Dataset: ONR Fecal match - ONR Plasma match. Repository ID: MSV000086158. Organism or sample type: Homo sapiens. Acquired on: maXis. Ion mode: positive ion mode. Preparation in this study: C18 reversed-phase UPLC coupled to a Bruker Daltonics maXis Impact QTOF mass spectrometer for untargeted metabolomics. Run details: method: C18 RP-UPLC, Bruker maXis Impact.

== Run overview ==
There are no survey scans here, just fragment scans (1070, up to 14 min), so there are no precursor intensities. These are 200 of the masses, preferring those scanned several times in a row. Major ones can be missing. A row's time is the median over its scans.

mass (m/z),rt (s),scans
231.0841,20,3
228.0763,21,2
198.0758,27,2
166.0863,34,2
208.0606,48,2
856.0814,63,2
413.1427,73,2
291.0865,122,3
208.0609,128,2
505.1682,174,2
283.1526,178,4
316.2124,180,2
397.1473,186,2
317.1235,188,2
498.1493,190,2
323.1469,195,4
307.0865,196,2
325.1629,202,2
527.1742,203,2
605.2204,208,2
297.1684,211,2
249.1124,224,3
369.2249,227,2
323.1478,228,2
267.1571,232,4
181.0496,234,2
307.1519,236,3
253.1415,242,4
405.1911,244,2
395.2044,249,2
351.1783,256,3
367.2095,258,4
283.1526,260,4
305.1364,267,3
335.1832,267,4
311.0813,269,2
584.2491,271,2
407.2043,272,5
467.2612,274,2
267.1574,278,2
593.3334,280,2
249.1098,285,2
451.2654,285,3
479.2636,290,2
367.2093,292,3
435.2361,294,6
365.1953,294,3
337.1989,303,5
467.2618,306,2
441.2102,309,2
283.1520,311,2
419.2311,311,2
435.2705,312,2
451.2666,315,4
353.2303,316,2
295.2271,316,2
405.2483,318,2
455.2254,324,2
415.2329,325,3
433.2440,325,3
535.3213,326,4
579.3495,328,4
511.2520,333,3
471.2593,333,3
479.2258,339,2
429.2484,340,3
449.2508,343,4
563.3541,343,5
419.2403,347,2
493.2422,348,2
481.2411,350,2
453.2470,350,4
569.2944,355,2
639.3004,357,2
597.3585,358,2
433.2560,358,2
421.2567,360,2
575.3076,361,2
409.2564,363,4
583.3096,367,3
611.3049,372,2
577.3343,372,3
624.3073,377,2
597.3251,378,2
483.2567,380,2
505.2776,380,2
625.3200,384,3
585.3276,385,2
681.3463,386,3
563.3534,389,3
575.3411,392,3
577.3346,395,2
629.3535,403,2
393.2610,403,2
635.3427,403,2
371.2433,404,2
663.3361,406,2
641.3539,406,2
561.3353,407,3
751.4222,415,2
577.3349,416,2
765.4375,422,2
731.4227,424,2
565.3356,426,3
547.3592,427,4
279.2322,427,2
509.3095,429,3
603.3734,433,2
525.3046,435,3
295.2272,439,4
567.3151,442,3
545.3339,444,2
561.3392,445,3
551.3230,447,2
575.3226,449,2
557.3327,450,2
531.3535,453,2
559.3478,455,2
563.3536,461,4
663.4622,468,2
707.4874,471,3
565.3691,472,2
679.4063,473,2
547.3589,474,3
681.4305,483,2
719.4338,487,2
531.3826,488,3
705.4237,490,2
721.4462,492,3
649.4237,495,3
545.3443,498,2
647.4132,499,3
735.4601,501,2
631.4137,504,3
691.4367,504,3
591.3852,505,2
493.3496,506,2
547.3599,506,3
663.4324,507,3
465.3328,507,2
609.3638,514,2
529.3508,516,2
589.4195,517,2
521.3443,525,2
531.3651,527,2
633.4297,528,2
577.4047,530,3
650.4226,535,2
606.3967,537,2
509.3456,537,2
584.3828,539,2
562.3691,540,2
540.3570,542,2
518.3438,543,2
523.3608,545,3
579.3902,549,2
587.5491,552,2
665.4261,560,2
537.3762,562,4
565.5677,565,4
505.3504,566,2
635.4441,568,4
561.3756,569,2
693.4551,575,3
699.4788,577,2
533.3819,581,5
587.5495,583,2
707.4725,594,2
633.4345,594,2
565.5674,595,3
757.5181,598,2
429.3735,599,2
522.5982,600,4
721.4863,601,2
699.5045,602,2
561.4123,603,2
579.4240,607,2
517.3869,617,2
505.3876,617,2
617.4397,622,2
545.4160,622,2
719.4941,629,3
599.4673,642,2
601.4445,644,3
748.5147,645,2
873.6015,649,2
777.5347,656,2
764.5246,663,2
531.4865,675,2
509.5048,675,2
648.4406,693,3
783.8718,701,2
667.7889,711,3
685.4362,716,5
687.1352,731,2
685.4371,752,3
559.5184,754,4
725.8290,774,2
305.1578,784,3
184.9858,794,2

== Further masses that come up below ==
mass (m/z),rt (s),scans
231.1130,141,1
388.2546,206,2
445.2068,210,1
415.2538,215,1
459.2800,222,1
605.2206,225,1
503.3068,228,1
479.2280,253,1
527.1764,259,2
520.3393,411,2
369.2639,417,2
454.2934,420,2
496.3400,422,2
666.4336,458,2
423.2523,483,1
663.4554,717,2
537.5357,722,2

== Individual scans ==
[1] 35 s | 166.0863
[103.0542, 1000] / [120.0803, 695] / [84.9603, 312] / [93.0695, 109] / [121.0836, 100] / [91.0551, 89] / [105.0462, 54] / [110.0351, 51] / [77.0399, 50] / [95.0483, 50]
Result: Phenylalanine, NC(Cc1ccccc1)C(=O)O; C9H11NO2, [M+H]+. No standard was run. Likely class: Carboxylic acids and derivatives.
Peak assignments:
- 91.0551: C7H7+ benzyl/tropylium
- 93.0695: C7H9+ from *Cc1ccccc1
- 95.0483: C6H7O+ (loss of C3H5NO)
- 103.0542: C8H7+ (loss of CH5NO2)
- 120.0803: C8H10N+ phenylalanine immonium
Chance of each structure for C9H11NO2 [M+H]+:
- Phenylalanine, NC(Cc1ccccc1)C(=O)O (90%)
- something else (10%)

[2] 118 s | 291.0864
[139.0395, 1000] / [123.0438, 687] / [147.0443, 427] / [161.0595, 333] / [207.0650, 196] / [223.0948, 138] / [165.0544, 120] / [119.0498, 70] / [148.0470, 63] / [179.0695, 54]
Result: C15H14O6, seen as [M+H]+. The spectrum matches epicatechin, Oc1cc(O)c2c(c1)OC(c1ccc(O)c(O)c1)C(O)C2 (MSI level 2). The isomer 3`,4,4`,5,7-Pentahydroxyflavan (Oc1cc(O)c2c(c1)OC(c1ccc(O)c(O)c1)CC2O) fits about as well. Compound class: Flavonoids.
Peak assignments:
- 119.0498: C8H7O+ (loss of C7H8O5)
- 123.0438: C7H7O2+ (loss of C8H8O4)
- 139.0395: C7H7O3+ (loss of C8H8O3)
- 147.0443: C9H7O2+ (loss of C6H8O4)
- 161.0595: C10H9O2+ (loss of C5H6O4)
- 165.0544: C9H9O3+ (loss of C6H6O3)
- 207.0650: C11H11O4+ (loss of C4H4O2)

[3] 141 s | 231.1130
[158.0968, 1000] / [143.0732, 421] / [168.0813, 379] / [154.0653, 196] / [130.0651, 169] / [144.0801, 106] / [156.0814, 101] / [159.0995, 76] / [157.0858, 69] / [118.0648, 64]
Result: C13H14N2O2, seen as [M+H]+. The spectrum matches Tetrahydroharman-3-carboxylic acid, CC1NC(C(=O)O)Cc2c1[nH]c1ccccc21 (MSI level 2). (Harmala alkaloids).
Peak assignments:
- 118.0648: C8H8N+ (loss of C5H7NO2)
- 130.0651: C9H8N+ indolylmethyl (quinolinium)
- 143.0732: C10H9N+•
- 144.0801: C10H10N+ (loss of C3H5NO2)
- 154.0653: C11H8N+ (loss of C2H7NO2)
- 156.0814: C11H10N+ (loss of C2H5NO2)
- 158.0968: C11H12N+ (loss of C2H3NO2)
- 168.0813: C12H10N+ (loss of CH5NO2)

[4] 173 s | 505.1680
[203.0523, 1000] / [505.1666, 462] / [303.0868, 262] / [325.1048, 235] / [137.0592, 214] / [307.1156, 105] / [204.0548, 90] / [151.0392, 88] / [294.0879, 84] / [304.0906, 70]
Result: Level 3: C23H30O11 | [M+Na]+ | Hovetrichoside A or isomer | C1(O)C(CO)OC(OC(c2ccc(O)c(OC)c2)C(CO)c2ccc(O)c(OC)c2)C(O)C1O. Compound class: Phenylpropanoids and polyketides / Stilbenes.
Peak assignments:
- 137.0592: C8H9O2+
- 203.0523: C6H12NaO6+
- 325.1048: C17H18NaO5+ (loss of C6H12O6)
- 505.1666: C23H30NaO11+ (precursor)

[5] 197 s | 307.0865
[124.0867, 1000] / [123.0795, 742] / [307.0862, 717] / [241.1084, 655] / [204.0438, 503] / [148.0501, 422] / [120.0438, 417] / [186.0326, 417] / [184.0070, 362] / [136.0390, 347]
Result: [M+H]+ of C13H14N4O3S, probably Cc1cc(C)nc(NS(=O)(=O)c2ccc(NC=O)cc2)n1. Likely class: Benzene and substituted derivatives.
Peak assignments:
- 120.0438: C7H6NO+ from *c1ccc(NC=O)cc1
- 123.0795: C6H9N3+•
- 124.0867: C6H10N3+ from *Nc1nc(C)cc(C)n1
- 136.0390: C7H6NO2+ (loss of C6H9N3OS)
- 148.0501: C7H6N3O+ (loss of C6H9NO2S)
- 184.0070: C7H6NO3S+ from *S(=O)(=O)c1ccc(NC=O)cc1
- 186.0326: C6H8N3O2S+ from *S(=O)(=O)Nc1nc(C)cc(C)n1
- 204.0438: C6H10N3O3S+ (loss of C7H5N)
- 241.1084: C13H13N4O+ (loss of H2O2S)
- 307.0862: C13H15N4O3S+ (precursor)
Chance of each structure for C13H14N4O3S [M+H]+:
- Cc1cc(C)nc(NS(=O)(=O)c2ccc(NC=O)cc2)n1 (72%)
- something else (28%)

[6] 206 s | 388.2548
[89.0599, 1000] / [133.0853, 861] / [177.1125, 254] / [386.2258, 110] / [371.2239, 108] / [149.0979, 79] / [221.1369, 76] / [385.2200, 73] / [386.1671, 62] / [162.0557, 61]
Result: [M+NH4]+ of C16H34O9, probably Octaethylene glycol, OCCOCCOCCOCCOCCOCCOCCOCCO. Likely class: Organooxygen compounds.
Peak assignments:
- 89.0599: C4H9O2+ from *CCOCCO
- 133.0853: C6H13O3+ from *CCOCCOCCO
- 162.0557: C9H8NO2+
- 177.1125: C8H17O4+ from *CCOCCOCCOCCO
Chance of each structure for C16H34O9 [M+NH4]+:
- Octaethylene glycol, OCCOCCOCCOCCOCCOCCOCCOCCO (88%)
- something else (12%)

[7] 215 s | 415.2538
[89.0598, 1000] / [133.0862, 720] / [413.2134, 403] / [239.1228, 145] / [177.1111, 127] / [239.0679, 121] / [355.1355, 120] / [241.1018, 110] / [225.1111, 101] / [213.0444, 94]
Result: [M+H]+ of C18H38O10, probably Nonaethylene glycol, OCCOCCOCCOCCOCCOCCOCCOCCOCCO.
Peak assignments:
- 89.0598: C4H9O2+ from *CCOCCO
- 133.0862: C6H13O3+ from *CCOCCOCCO
Chance of each structure for C18H38O10 [M+H]+:
- Nonaethylene glycol, OCCOCCOCCOCCOCCOCCOCCOCCOCCO (83%)
- something else (17%)

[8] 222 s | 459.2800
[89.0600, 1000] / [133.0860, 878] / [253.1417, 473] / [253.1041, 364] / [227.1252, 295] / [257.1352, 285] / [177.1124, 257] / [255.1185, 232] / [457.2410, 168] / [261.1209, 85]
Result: [M+H]+ of C20H42O11, probably decaethylene glycol, OCCOCCOCCOCCOCCOCCOCCOCCOCCOCCO. Likely class: Organooxygen compounds.
Peak assignments:
- 89.0600: C4H9O2+ from *CCOCCO
- 133.0860: C6H13O3+ from *CCOCCOCCO
- 177.1124: C8H17O4+ from *CCOCCOCCOCCO
Chance of each structure for C20H42O11 [M+H]+:
- decaethylene glycol, OCCOCCOCCOCCOCCOCCOCCOCCOCCOCCO (83%)
- something else (17%)

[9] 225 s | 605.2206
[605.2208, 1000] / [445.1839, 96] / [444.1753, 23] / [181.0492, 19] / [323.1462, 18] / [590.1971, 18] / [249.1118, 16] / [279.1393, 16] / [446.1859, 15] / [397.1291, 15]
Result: [M+Na]+ of C28H38O13; a weak lead is Lyoniresinol 9'-glucoside, COc1cc(C2c3c(cc(OC)c(O)c3OC)CC(CO)C2COC2OC(CO)C(O)C(O)C2O)cc(OC)c1O or something close to it.
Peak assignments:
- 181.0492: C9H9O4+
- 249.1118: C14H17O4+
- 279.1393: C19H19O2+
- 323.1462: C15H24NaO6+
- 444.1753: C22H29NaO8+•
- 445.1839: C22H30NaO8+ (loss of C6H8O5)
- 590.1971: C27H35NaO13+•
- 605.2208: C28H38NaO13+ (precursor)

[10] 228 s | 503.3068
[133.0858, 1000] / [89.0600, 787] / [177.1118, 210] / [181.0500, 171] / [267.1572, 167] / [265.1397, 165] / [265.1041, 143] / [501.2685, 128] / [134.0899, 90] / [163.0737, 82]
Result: [M+H]+ of C22H46O12, probably undecaethylene glycol, OCCOCCOCCOCCOCCOCCOCCOCCOCCOCCOCCO. Likely class: Organooxygen compounds.
Peak assignments:
- 89.0600: C4H9O2+ from *CCOCCO
- 133.0858: C6H13O3+ from *CCOCCOCCO
- 177.1118: C8H17O4+ from *CCOCCOCCOCCO
- 181.0500: C9H9O4+
Chance of each structure for C22H46O12 [M+H]+:
- undecaethylene glycol, OCCOCCOCCOCCOCCOCCOCCOCCOCCOCCOCCO (88%)
- something else (12%)

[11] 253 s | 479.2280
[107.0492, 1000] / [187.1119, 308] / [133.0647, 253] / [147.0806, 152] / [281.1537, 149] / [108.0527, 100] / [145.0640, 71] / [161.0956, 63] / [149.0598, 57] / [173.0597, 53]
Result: [M+H]+ of C25H34O9; a weak lead is OCC1OC(OC(CCc2ccc(O)cc2)CC(O)CCc2ccc(O)cc2)C(O)C(O)C1O or something close to it.
Peak assignments:
- 107.0492: C7H7O+
- 133.0647: C9H9O+
- 147.0806: C10H11O+
- 149.0598: C9H9O2+
- 161.0956: C11H13O+
- 173.0597: C11H9O2+
- 187.1119: C13H15O+
- 281.1537: C19H21O2+ (loss of C6H14O7)

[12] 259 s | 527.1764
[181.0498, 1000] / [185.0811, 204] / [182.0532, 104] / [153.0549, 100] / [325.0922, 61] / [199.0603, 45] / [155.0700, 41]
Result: [M+H]+ of C24H30O13; a weak lead is COc1cc(C(=O)OCC2OC(Oc3cc(OC)c(OC)c(OC)c3)C(O)C(O)C2O)cc(OC)c1O or something close to it. Likely class: Tannins.
Peak assignments:
- 153.0549: C8H9O3+
- 155.0700: C8H11O3+
- 181.0498: C9H9O4+
- 185.0811: C9H13O4+
- 199.0603: C9H11O5+
- 325.0922: C15H17O8+
Chance of each structure for C24H30O13 [M+H]+:
- COc1cc(C(=O)OCC2OC(Oc3cc(OC)c(OC)c(OC)c3)C(O)C(O)C2O)cc(OC)c1O (12%)
- COc1cc(OC)c(OC2OC(COC(=O)c3cc(OC)c(O)c(OC)c3)C(O)C(O)C2O)c(OC)c1 (in silico) (4%)
- something else (84%)

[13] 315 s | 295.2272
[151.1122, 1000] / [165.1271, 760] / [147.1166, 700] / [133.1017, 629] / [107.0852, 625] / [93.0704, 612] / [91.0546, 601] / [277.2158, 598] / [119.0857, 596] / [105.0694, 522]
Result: Tentatively the lipid FA 18:3;O (C18H30O3, [M+H]+).
Peak assignments:
- 91.0546: C7H7+
- 93.0704: C7H9+
- 105.0694: C8H9+ (loss of C10H22O3)
- 107.0852: C8H11+ (loss of C10H20O3)
- 119.0857: C9H11+ (loss of C9H20O3)
- 133.1017: C10H13+ (loss of C8H18O3)
- 147.1166: C11H15+ (loss of C7H16O3)
- 151.1122: C10H15O+ (loss of C8H16O2)
- 165.1271: C11H17O+ (loss of C7H14O2)
- 277.2158: C18H29O2+ (loss of H2O)

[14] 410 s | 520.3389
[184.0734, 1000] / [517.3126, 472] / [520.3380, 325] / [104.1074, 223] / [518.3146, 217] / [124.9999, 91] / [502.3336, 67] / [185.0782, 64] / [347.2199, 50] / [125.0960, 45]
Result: Lipid: LPC 18:2 (C26H50NO7P, [M+H]+).
Peak assignments:
- 104.1074: C5H14NO+
- 124.9999: C2H6O4P+
- 184.0734: C5H15NO4P+
- 520.3380: C26H51NO7P+ (precursor)

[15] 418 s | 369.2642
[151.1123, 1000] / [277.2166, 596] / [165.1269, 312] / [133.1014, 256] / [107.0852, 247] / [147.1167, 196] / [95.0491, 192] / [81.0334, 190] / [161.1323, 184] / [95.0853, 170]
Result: Likely the lipid MG 18:3;O (C21H36O5, [M+H]+).
Peak assignments:
- 81.0334: C5H5O+
- 95.0491: C6H7O+
- 95.0853: C7H11+
- 107.0852: C8H11+
- 133.1014: C10H13+
- 147.1167: C11H15+
- 151.1123: C10H15O+
- 161.1323: C12H17+
- 165.1269: C11H17O+
- 277.2166: C18H29O2+ (loss of C3H8O3)

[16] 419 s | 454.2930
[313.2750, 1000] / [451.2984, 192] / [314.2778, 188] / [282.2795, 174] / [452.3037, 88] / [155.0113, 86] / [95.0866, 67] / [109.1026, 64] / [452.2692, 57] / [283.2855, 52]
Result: Fragments are those of a lysophosphatidylethanolamine. Mass fits LPE 16:0, C21H44NO7P, as [M+H]+. The spectrum gives chain length, not branching or attachment site.
Peak assignments:
- 95.0866: C7H11+
- 155.0113: C3H8O5P+
- 282.2795: C18H36NO+ (loss of C3H9O6P)
- 313.2750: C19H37O3+ (loss of C2H8NO4P)

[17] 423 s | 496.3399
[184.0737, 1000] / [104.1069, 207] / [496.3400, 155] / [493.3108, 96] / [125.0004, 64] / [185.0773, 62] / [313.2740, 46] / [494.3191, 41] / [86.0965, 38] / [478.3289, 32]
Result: Fragments are those of a lysophosphatidylcholine. Mass fits LPC 16:0, C24H50NO7P, as [M+H]+.
Peak assignments:
- 104.1069: C5H14NO+
- 125.0004: C2H6O4P+
- 184.0737: C5H15NO4P+
- 313.2740: C19H37O3+ (loss of C5H14NO4P)
- 496.3400: C24H51NO7P+ (precursor)

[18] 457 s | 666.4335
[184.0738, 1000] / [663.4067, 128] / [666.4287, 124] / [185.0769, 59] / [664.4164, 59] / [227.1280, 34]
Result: Tentatively the lipid PC 25:1;O2 (C33H64NO10P, [M+H]+).
Peak assignments:
- 184.0738: C5H15NO4P+
- 666.4287: C33H65NO10P+ (precursor)

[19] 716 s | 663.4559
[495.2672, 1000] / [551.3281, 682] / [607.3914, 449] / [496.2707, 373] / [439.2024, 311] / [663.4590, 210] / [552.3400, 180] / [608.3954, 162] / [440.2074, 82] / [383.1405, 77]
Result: Tris(2,4-di-tert-butylphenyl)phosphate, C42H63O4P, [M+H]+, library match (level 2). SMILES CC(C)(C)c1ccc(OP(=O)(Oc2ccc(C(C)(C)C)cc2C(C)(C)C)Oc2ccc(C(C)(C)C)cc2C(C)(C)C)c(C(C)(C)C)c1. Belongs to Organic phosphoric acids and derivatives.
Peak assignments:
- 383.1405: C22H24O4P+
- 495.2672: C30H40O4P+ (loss of C12H24)
- 551.3281: C34H48O4P+ (loss of C8H16)
- 607.3914: C38H56O4P+ (loss of C4H8)
- 663.4590: C42H64O4P+ (precursor)

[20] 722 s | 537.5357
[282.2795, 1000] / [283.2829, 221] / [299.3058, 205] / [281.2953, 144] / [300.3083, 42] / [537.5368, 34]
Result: [M+H]+ of C34H68N2O2; a weak lead is N-[2-(hexadecanoylamino)ethyl]hexadecanamide, CCCCCCCCCCCCCCCC(=O)NCCNC(=O)CCCCCCCCCCCCCCC or something close to it. Likely class: Fatty Acyls.
Peak assignments:
- 281.2953: C18H37N2+
- 282.2795: C18H36NO+
- 299.3058: C18H39N2O+
- 537.5368: C34H69N2O2+ (precursor)

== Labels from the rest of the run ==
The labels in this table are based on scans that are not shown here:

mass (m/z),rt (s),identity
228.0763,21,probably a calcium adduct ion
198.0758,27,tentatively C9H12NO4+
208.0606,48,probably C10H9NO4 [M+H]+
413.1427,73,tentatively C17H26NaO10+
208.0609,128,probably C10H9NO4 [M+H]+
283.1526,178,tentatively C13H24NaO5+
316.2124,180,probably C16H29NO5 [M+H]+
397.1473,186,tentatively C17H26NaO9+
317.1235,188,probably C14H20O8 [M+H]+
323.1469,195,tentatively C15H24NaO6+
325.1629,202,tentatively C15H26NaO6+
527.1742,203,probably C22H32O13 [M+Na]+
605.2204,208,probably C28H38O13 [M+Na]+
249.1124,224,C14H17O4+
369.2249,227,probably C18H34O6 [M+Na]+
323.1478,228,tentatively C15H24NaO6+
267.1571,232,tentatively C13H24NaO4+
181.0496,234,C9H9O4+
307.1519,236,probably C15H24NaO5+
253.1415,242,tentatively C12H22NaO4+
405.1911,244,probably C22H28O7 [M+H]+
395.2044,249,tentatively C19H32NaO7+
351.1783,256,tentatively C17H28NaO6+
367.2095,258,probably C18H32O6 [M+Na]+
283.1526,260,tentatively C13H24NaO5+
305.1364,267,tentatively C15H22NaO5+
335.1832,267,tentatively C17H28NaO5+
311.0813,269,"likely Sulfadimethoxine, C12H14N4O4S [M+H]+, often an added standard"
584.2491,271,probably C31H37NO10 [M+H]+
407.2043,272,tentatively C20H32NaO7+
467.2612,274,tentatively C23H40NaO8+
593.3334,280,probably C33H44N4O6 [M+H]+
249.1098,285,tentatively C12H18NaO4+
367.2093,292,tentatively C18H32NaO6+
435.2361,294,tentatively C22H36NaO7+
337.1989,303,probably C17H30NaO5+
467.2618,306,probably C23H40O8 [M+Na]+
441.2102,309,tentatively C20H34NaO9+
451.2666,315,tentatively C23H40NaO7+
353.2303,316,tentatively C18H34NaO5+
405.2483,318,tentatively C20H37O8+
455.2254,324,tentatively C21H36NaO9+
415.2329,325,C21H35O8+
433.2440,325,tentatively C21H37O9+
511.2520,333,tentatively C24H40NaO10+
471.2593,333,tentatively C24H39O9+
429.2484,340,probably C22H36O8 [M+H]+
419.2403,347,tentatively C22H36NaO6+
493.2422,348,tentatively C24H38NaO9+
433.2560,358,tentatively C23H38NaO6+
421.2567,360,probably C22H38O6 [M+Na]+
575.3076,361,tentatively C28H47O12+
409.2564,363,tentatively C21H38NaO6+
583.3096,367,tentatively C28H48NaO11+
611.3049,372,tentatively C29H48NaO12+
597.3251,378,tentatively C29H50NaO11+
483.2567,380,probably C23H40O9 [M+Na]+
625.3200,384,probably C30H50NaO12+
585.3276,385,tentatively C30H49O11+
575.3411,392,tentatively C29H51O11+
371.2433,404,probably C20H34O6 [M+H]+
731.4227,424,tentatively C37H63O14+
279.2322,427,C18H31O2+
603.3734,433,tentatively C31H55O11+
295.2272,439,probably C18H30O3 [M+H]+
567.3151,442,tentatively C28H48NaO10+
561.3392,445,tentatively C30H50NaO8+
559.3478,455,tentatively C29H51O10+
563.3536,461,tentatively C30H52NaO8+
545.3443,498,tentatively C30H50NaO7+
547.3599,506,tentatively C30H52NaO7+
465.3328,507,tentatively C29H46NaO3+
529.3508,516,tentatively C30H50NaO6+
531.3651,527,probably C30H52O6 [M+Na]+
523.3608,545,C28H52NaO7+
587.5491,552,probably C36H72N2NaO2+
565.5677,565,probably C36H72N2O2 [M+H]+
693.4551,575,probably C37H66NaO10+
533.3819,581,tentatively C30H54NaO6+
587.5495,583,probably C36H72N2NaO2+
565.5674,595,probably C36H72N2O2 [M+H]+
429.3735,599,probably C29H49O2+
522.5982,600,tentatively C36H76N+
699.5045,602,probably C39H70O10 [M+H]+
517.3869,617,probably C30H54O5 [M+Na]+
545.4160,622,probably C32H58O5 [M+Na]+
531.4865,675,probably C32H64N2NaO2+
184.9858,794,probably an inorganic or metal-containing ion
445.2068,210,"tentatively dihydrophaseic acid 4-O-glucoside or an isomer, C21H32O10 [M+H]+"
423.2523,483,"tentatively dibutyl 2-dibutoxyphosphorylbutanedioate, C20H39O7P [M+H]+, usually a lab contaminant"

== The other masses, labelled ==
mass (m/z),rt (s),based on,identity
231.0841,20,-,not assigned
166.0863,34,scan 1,"Phenylalanine, C9H11NO2 [M+H]+"
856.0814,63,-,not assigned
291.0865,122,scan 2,"putatively epicatechin or an isomer, C15H14O6 [M+H]+"
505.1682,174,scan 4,"tentatively Hovetrichoside A or an isomer, C23H30O11 [M+Na]+"
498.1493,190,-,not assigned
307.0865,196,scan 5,"likely Cc1cc(C)nc(NS(=O)(=O)c2ccc(NC=O)cc2)n1, C13H14N4O3S [M+H]+"
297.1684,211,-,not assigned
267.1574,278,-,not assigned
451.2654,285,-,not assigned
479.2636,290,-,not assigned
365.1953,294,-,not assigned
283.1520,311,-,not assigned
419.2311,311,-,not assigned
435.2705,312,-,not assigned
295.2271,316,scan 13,"tentatively FA 18:3;O, C18H30O3 [M+H]+"
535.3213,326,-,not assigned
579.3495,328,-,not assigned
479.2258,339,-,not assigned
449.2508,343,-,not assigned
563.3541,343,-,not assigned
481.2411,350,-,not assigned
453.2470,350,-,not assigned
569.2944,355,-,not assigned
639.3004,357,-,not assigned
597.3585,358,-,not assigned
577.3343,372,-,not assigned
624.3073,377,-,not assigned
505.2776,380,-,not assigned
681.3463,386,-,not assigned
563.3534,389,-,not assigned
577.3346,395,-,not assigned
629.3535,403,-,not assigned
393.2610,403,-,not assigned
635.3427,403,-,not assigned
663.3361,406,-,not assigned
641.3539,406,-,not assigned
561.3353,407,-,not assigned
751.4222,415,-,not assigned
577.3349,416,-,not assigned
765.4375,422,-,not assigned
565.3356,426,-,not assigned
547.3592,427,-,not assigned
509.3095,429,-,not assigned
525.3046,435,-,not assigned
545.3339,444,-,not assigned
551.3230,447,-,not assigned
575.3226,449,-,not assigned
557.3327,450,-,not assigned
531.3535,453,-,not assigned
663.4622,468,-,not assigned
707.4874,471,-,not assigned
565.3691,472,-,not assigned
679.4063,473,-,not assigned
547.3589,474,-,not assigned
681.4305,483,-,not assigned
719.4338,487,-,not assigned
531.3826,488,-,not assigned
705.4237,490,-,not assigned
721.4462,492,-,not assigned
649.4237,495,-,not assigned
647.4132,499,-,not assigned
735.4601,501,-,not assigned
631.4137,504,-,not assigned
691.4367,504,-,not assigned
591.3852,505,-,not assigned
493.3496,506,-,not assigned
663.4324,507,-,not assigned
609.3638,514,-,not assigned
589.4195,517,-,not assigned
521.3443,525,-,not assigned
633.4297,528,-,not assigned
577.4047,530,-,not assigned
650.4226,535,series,"probably an ethoxylated polymer, one of a series 44.026 Da apart in neutral mass"
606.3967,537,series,"probably an ethoxylated polymer, one of a series 44.026 Da apart in neutral mass"
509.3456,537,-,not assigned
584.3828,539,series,"probably an ethoxylated polymer, one of a series 44.026 Da apart in neutral mass"
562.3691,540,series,"probably an ethoxylated polymer, one of a series 44.026 Da apart in neutral mass"
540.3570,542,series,"probably an ethoxylated polymer, one of a series 44.026 Da apart in neutral mass"
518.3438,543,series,"probably an ethoxylated polymer, one of a series 44.026 Da apart in neutral mass"
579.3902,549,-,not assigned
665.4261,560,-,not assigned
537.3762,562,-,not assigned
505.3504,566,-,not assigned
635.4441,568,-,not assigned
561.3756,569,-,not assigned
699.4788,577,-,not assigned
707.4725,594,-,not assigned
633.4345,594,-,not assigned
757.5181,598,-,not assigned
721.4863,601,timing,probably [M+Na]+ of the molecule that gives 699.5045 (C39H70O10)
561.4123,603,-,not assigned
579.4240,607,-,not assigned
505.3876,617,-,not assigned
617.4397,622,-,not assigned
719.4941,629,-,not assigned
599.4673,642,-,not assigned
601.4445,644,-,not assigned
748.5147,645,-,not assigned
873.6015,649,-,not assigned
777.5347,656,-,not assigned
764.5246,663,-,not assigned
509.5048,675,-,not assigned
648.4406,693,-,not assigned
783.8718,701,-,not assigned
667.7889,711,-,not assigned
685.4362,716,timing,"probably [M+Na]+ of the molecule that gives 663.4554 (putatively Tris(2,4-di-tert-butylphenyl)phosphate), usually a lab contaminant"
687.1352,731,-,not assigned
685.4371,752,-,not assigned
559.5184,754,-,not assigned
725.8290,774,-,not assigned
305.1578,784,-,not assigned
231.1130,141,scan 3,"putatively Tetrahydroharman-3-carboxylic acid, C13H14N2O2 [M+H]+"
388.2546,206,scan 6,"likely Octaethylene glycol, C16H34O9 [M+NH4]+, usually a lab contaminant"
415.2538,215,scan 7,"likely Nonaethylene glycol, C18H38O10 [M+H]+, usually a lab contaminant"
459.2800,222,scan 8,"likely decaethylene glycol, C20H42O11 [M+H]+, usually a lab contaminant"
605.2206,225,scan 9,"tentatively Lyoniresinol 9'-glucoside or an isomer, C28H38O13 [M+Na]+"
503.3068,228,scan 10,"likely undecaethylene glycol, C22H46O12 [M+H]+, usually a lab contaminant"
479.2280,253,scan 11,"tentatively OCC1OC(OC(CCc2ccc(O)cc2)CC(O)CCc2ccc(O)cc2)C(O)C(O)C1O or an isomer, C25H34O9 [M+H]+"
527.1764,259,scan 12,"tentatively COc1cc(C(=O)OCC2OC(Oc3cc(OC)c(OC)c(OC)c3)C(O)C(O)C2O)cc(OC)c1O or an isomer, C24H30O13 [M+H]+"
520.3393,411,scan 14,"LPC 18:2, C26H50NO7P [M+H]+"
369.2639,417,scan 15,"likely MG 18:3;O, C21H36O5 [M+H]+"
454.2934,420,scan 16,"LPE 16:0, C21H44NO7P [M+H]+"
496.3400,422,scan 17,"LPC 16:0, C24H50NO7P [M+H]+"
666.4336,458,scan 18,"tentatively PC 25:1;O2, C33H64NO10P [M+H]+"
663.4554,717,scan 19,"putatively Tris(2,4-di-tert-butylphenyl)phosphate, C42H63O4P [M+H]+, usually a lab contaminant"
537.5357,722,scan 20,"tentatively N-[2-(hexadecanoylamino)ethyl]hexadecanamide or an isomer, C34H68N2O2 [M+H]+, usually a lab contaminant"

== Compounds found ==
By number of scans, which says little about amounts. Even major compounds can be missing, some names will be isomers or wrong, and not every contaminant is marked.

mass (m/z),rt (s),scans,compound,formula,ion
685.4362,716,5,"putatively Tris(2,4-di-tert-butylphenyl)phosphate, usually a lab contaminant",C42H63O4P,probably [M+Na]+
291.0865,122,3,putatively epicatechin or an isomer,C15H14O6,[M+H]+
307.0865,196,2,likely Cc1cc(C)nc(NS(=O)(=O)c2ccc(NC=O)cc2)n1,C13H14N4O3S,[M+H]+
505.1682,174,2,tentatively Hovetrichoside A or an isomer,C23H30O11,[M+Na]+
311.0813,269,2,"likely Sulfadimethoxine, often an added standard",C12H14N4O4S,[M+H]+
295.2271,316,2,tentatively FA 18:3;O,C18H30O3,[M+H]+
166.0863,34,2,Phenylalanine,C9H11NO2,[M+H]+
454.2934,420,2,LPE 16:0,C21H44NO7P,[M+H]+
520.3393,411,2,LPC 18:2,C26H50NO7P,[M+H]+
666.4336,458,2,tentatively PC 25:1;O2,C33H64NO10P,[M+H]+
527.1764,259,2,tentatively COc1cc(C(=O)OCC2OC(Oc3cc(OC)c(OC)c(OC)c3)C(O)C(O)C2O)cc(OC)c1O or an isomer,C24H30O13,[M+H]+
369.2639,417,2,likely MG 18:3;O,C21H36O5,[M+H]+
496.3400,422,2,LPC 16:0,C24H50NO7P,[M+H]+
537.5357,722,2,"tentatively N-[2-(hexadecanoylamino)ethyl]hexadecanamide or an isomer, usually a lab contaminant",C34H68N2O2,[M+H]+
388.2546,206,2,"likely Octaethylene glycol, usually a lab contaminant",C16H34O9,[M+NH4]+
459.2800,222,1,"likely decaethylene glycol, usually a lab contaminant",C20H42O11,[M+H]+
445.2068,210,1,tentatively dihydrophaseic acid 4-O-glucoside or an isomer,C21H32O10,[M+H]+
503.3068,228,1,"likely undecaethylene glycol, usually a lab contaminant",C22H46O12,[M+H]+
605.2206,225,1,tentatively Lyoniresinol 9'-glucoside or an isomer,C28H38O13,[M+Na]+
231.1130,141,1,putatively Tetrahydroharman-3-carboxylic acid,C13H14N2O2,[M+H]+
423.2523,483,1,"tentatively dibutyl 2-dibutoxyphosphorylbutanedioate, usually a lab contaminant",C20H39O7P,[M+H]+
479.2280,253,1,tentatively OCC1OC(OC(CCc2ccc(O)cc2)CC(O)CCc2ccc(O)cc2)C(O)C(O)C1O or an isomer,C25H34O9,[M+H]+
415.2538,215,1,"likely Nonaethylene glycol, usually a lab contaminant",C18H38O10,[M+H]+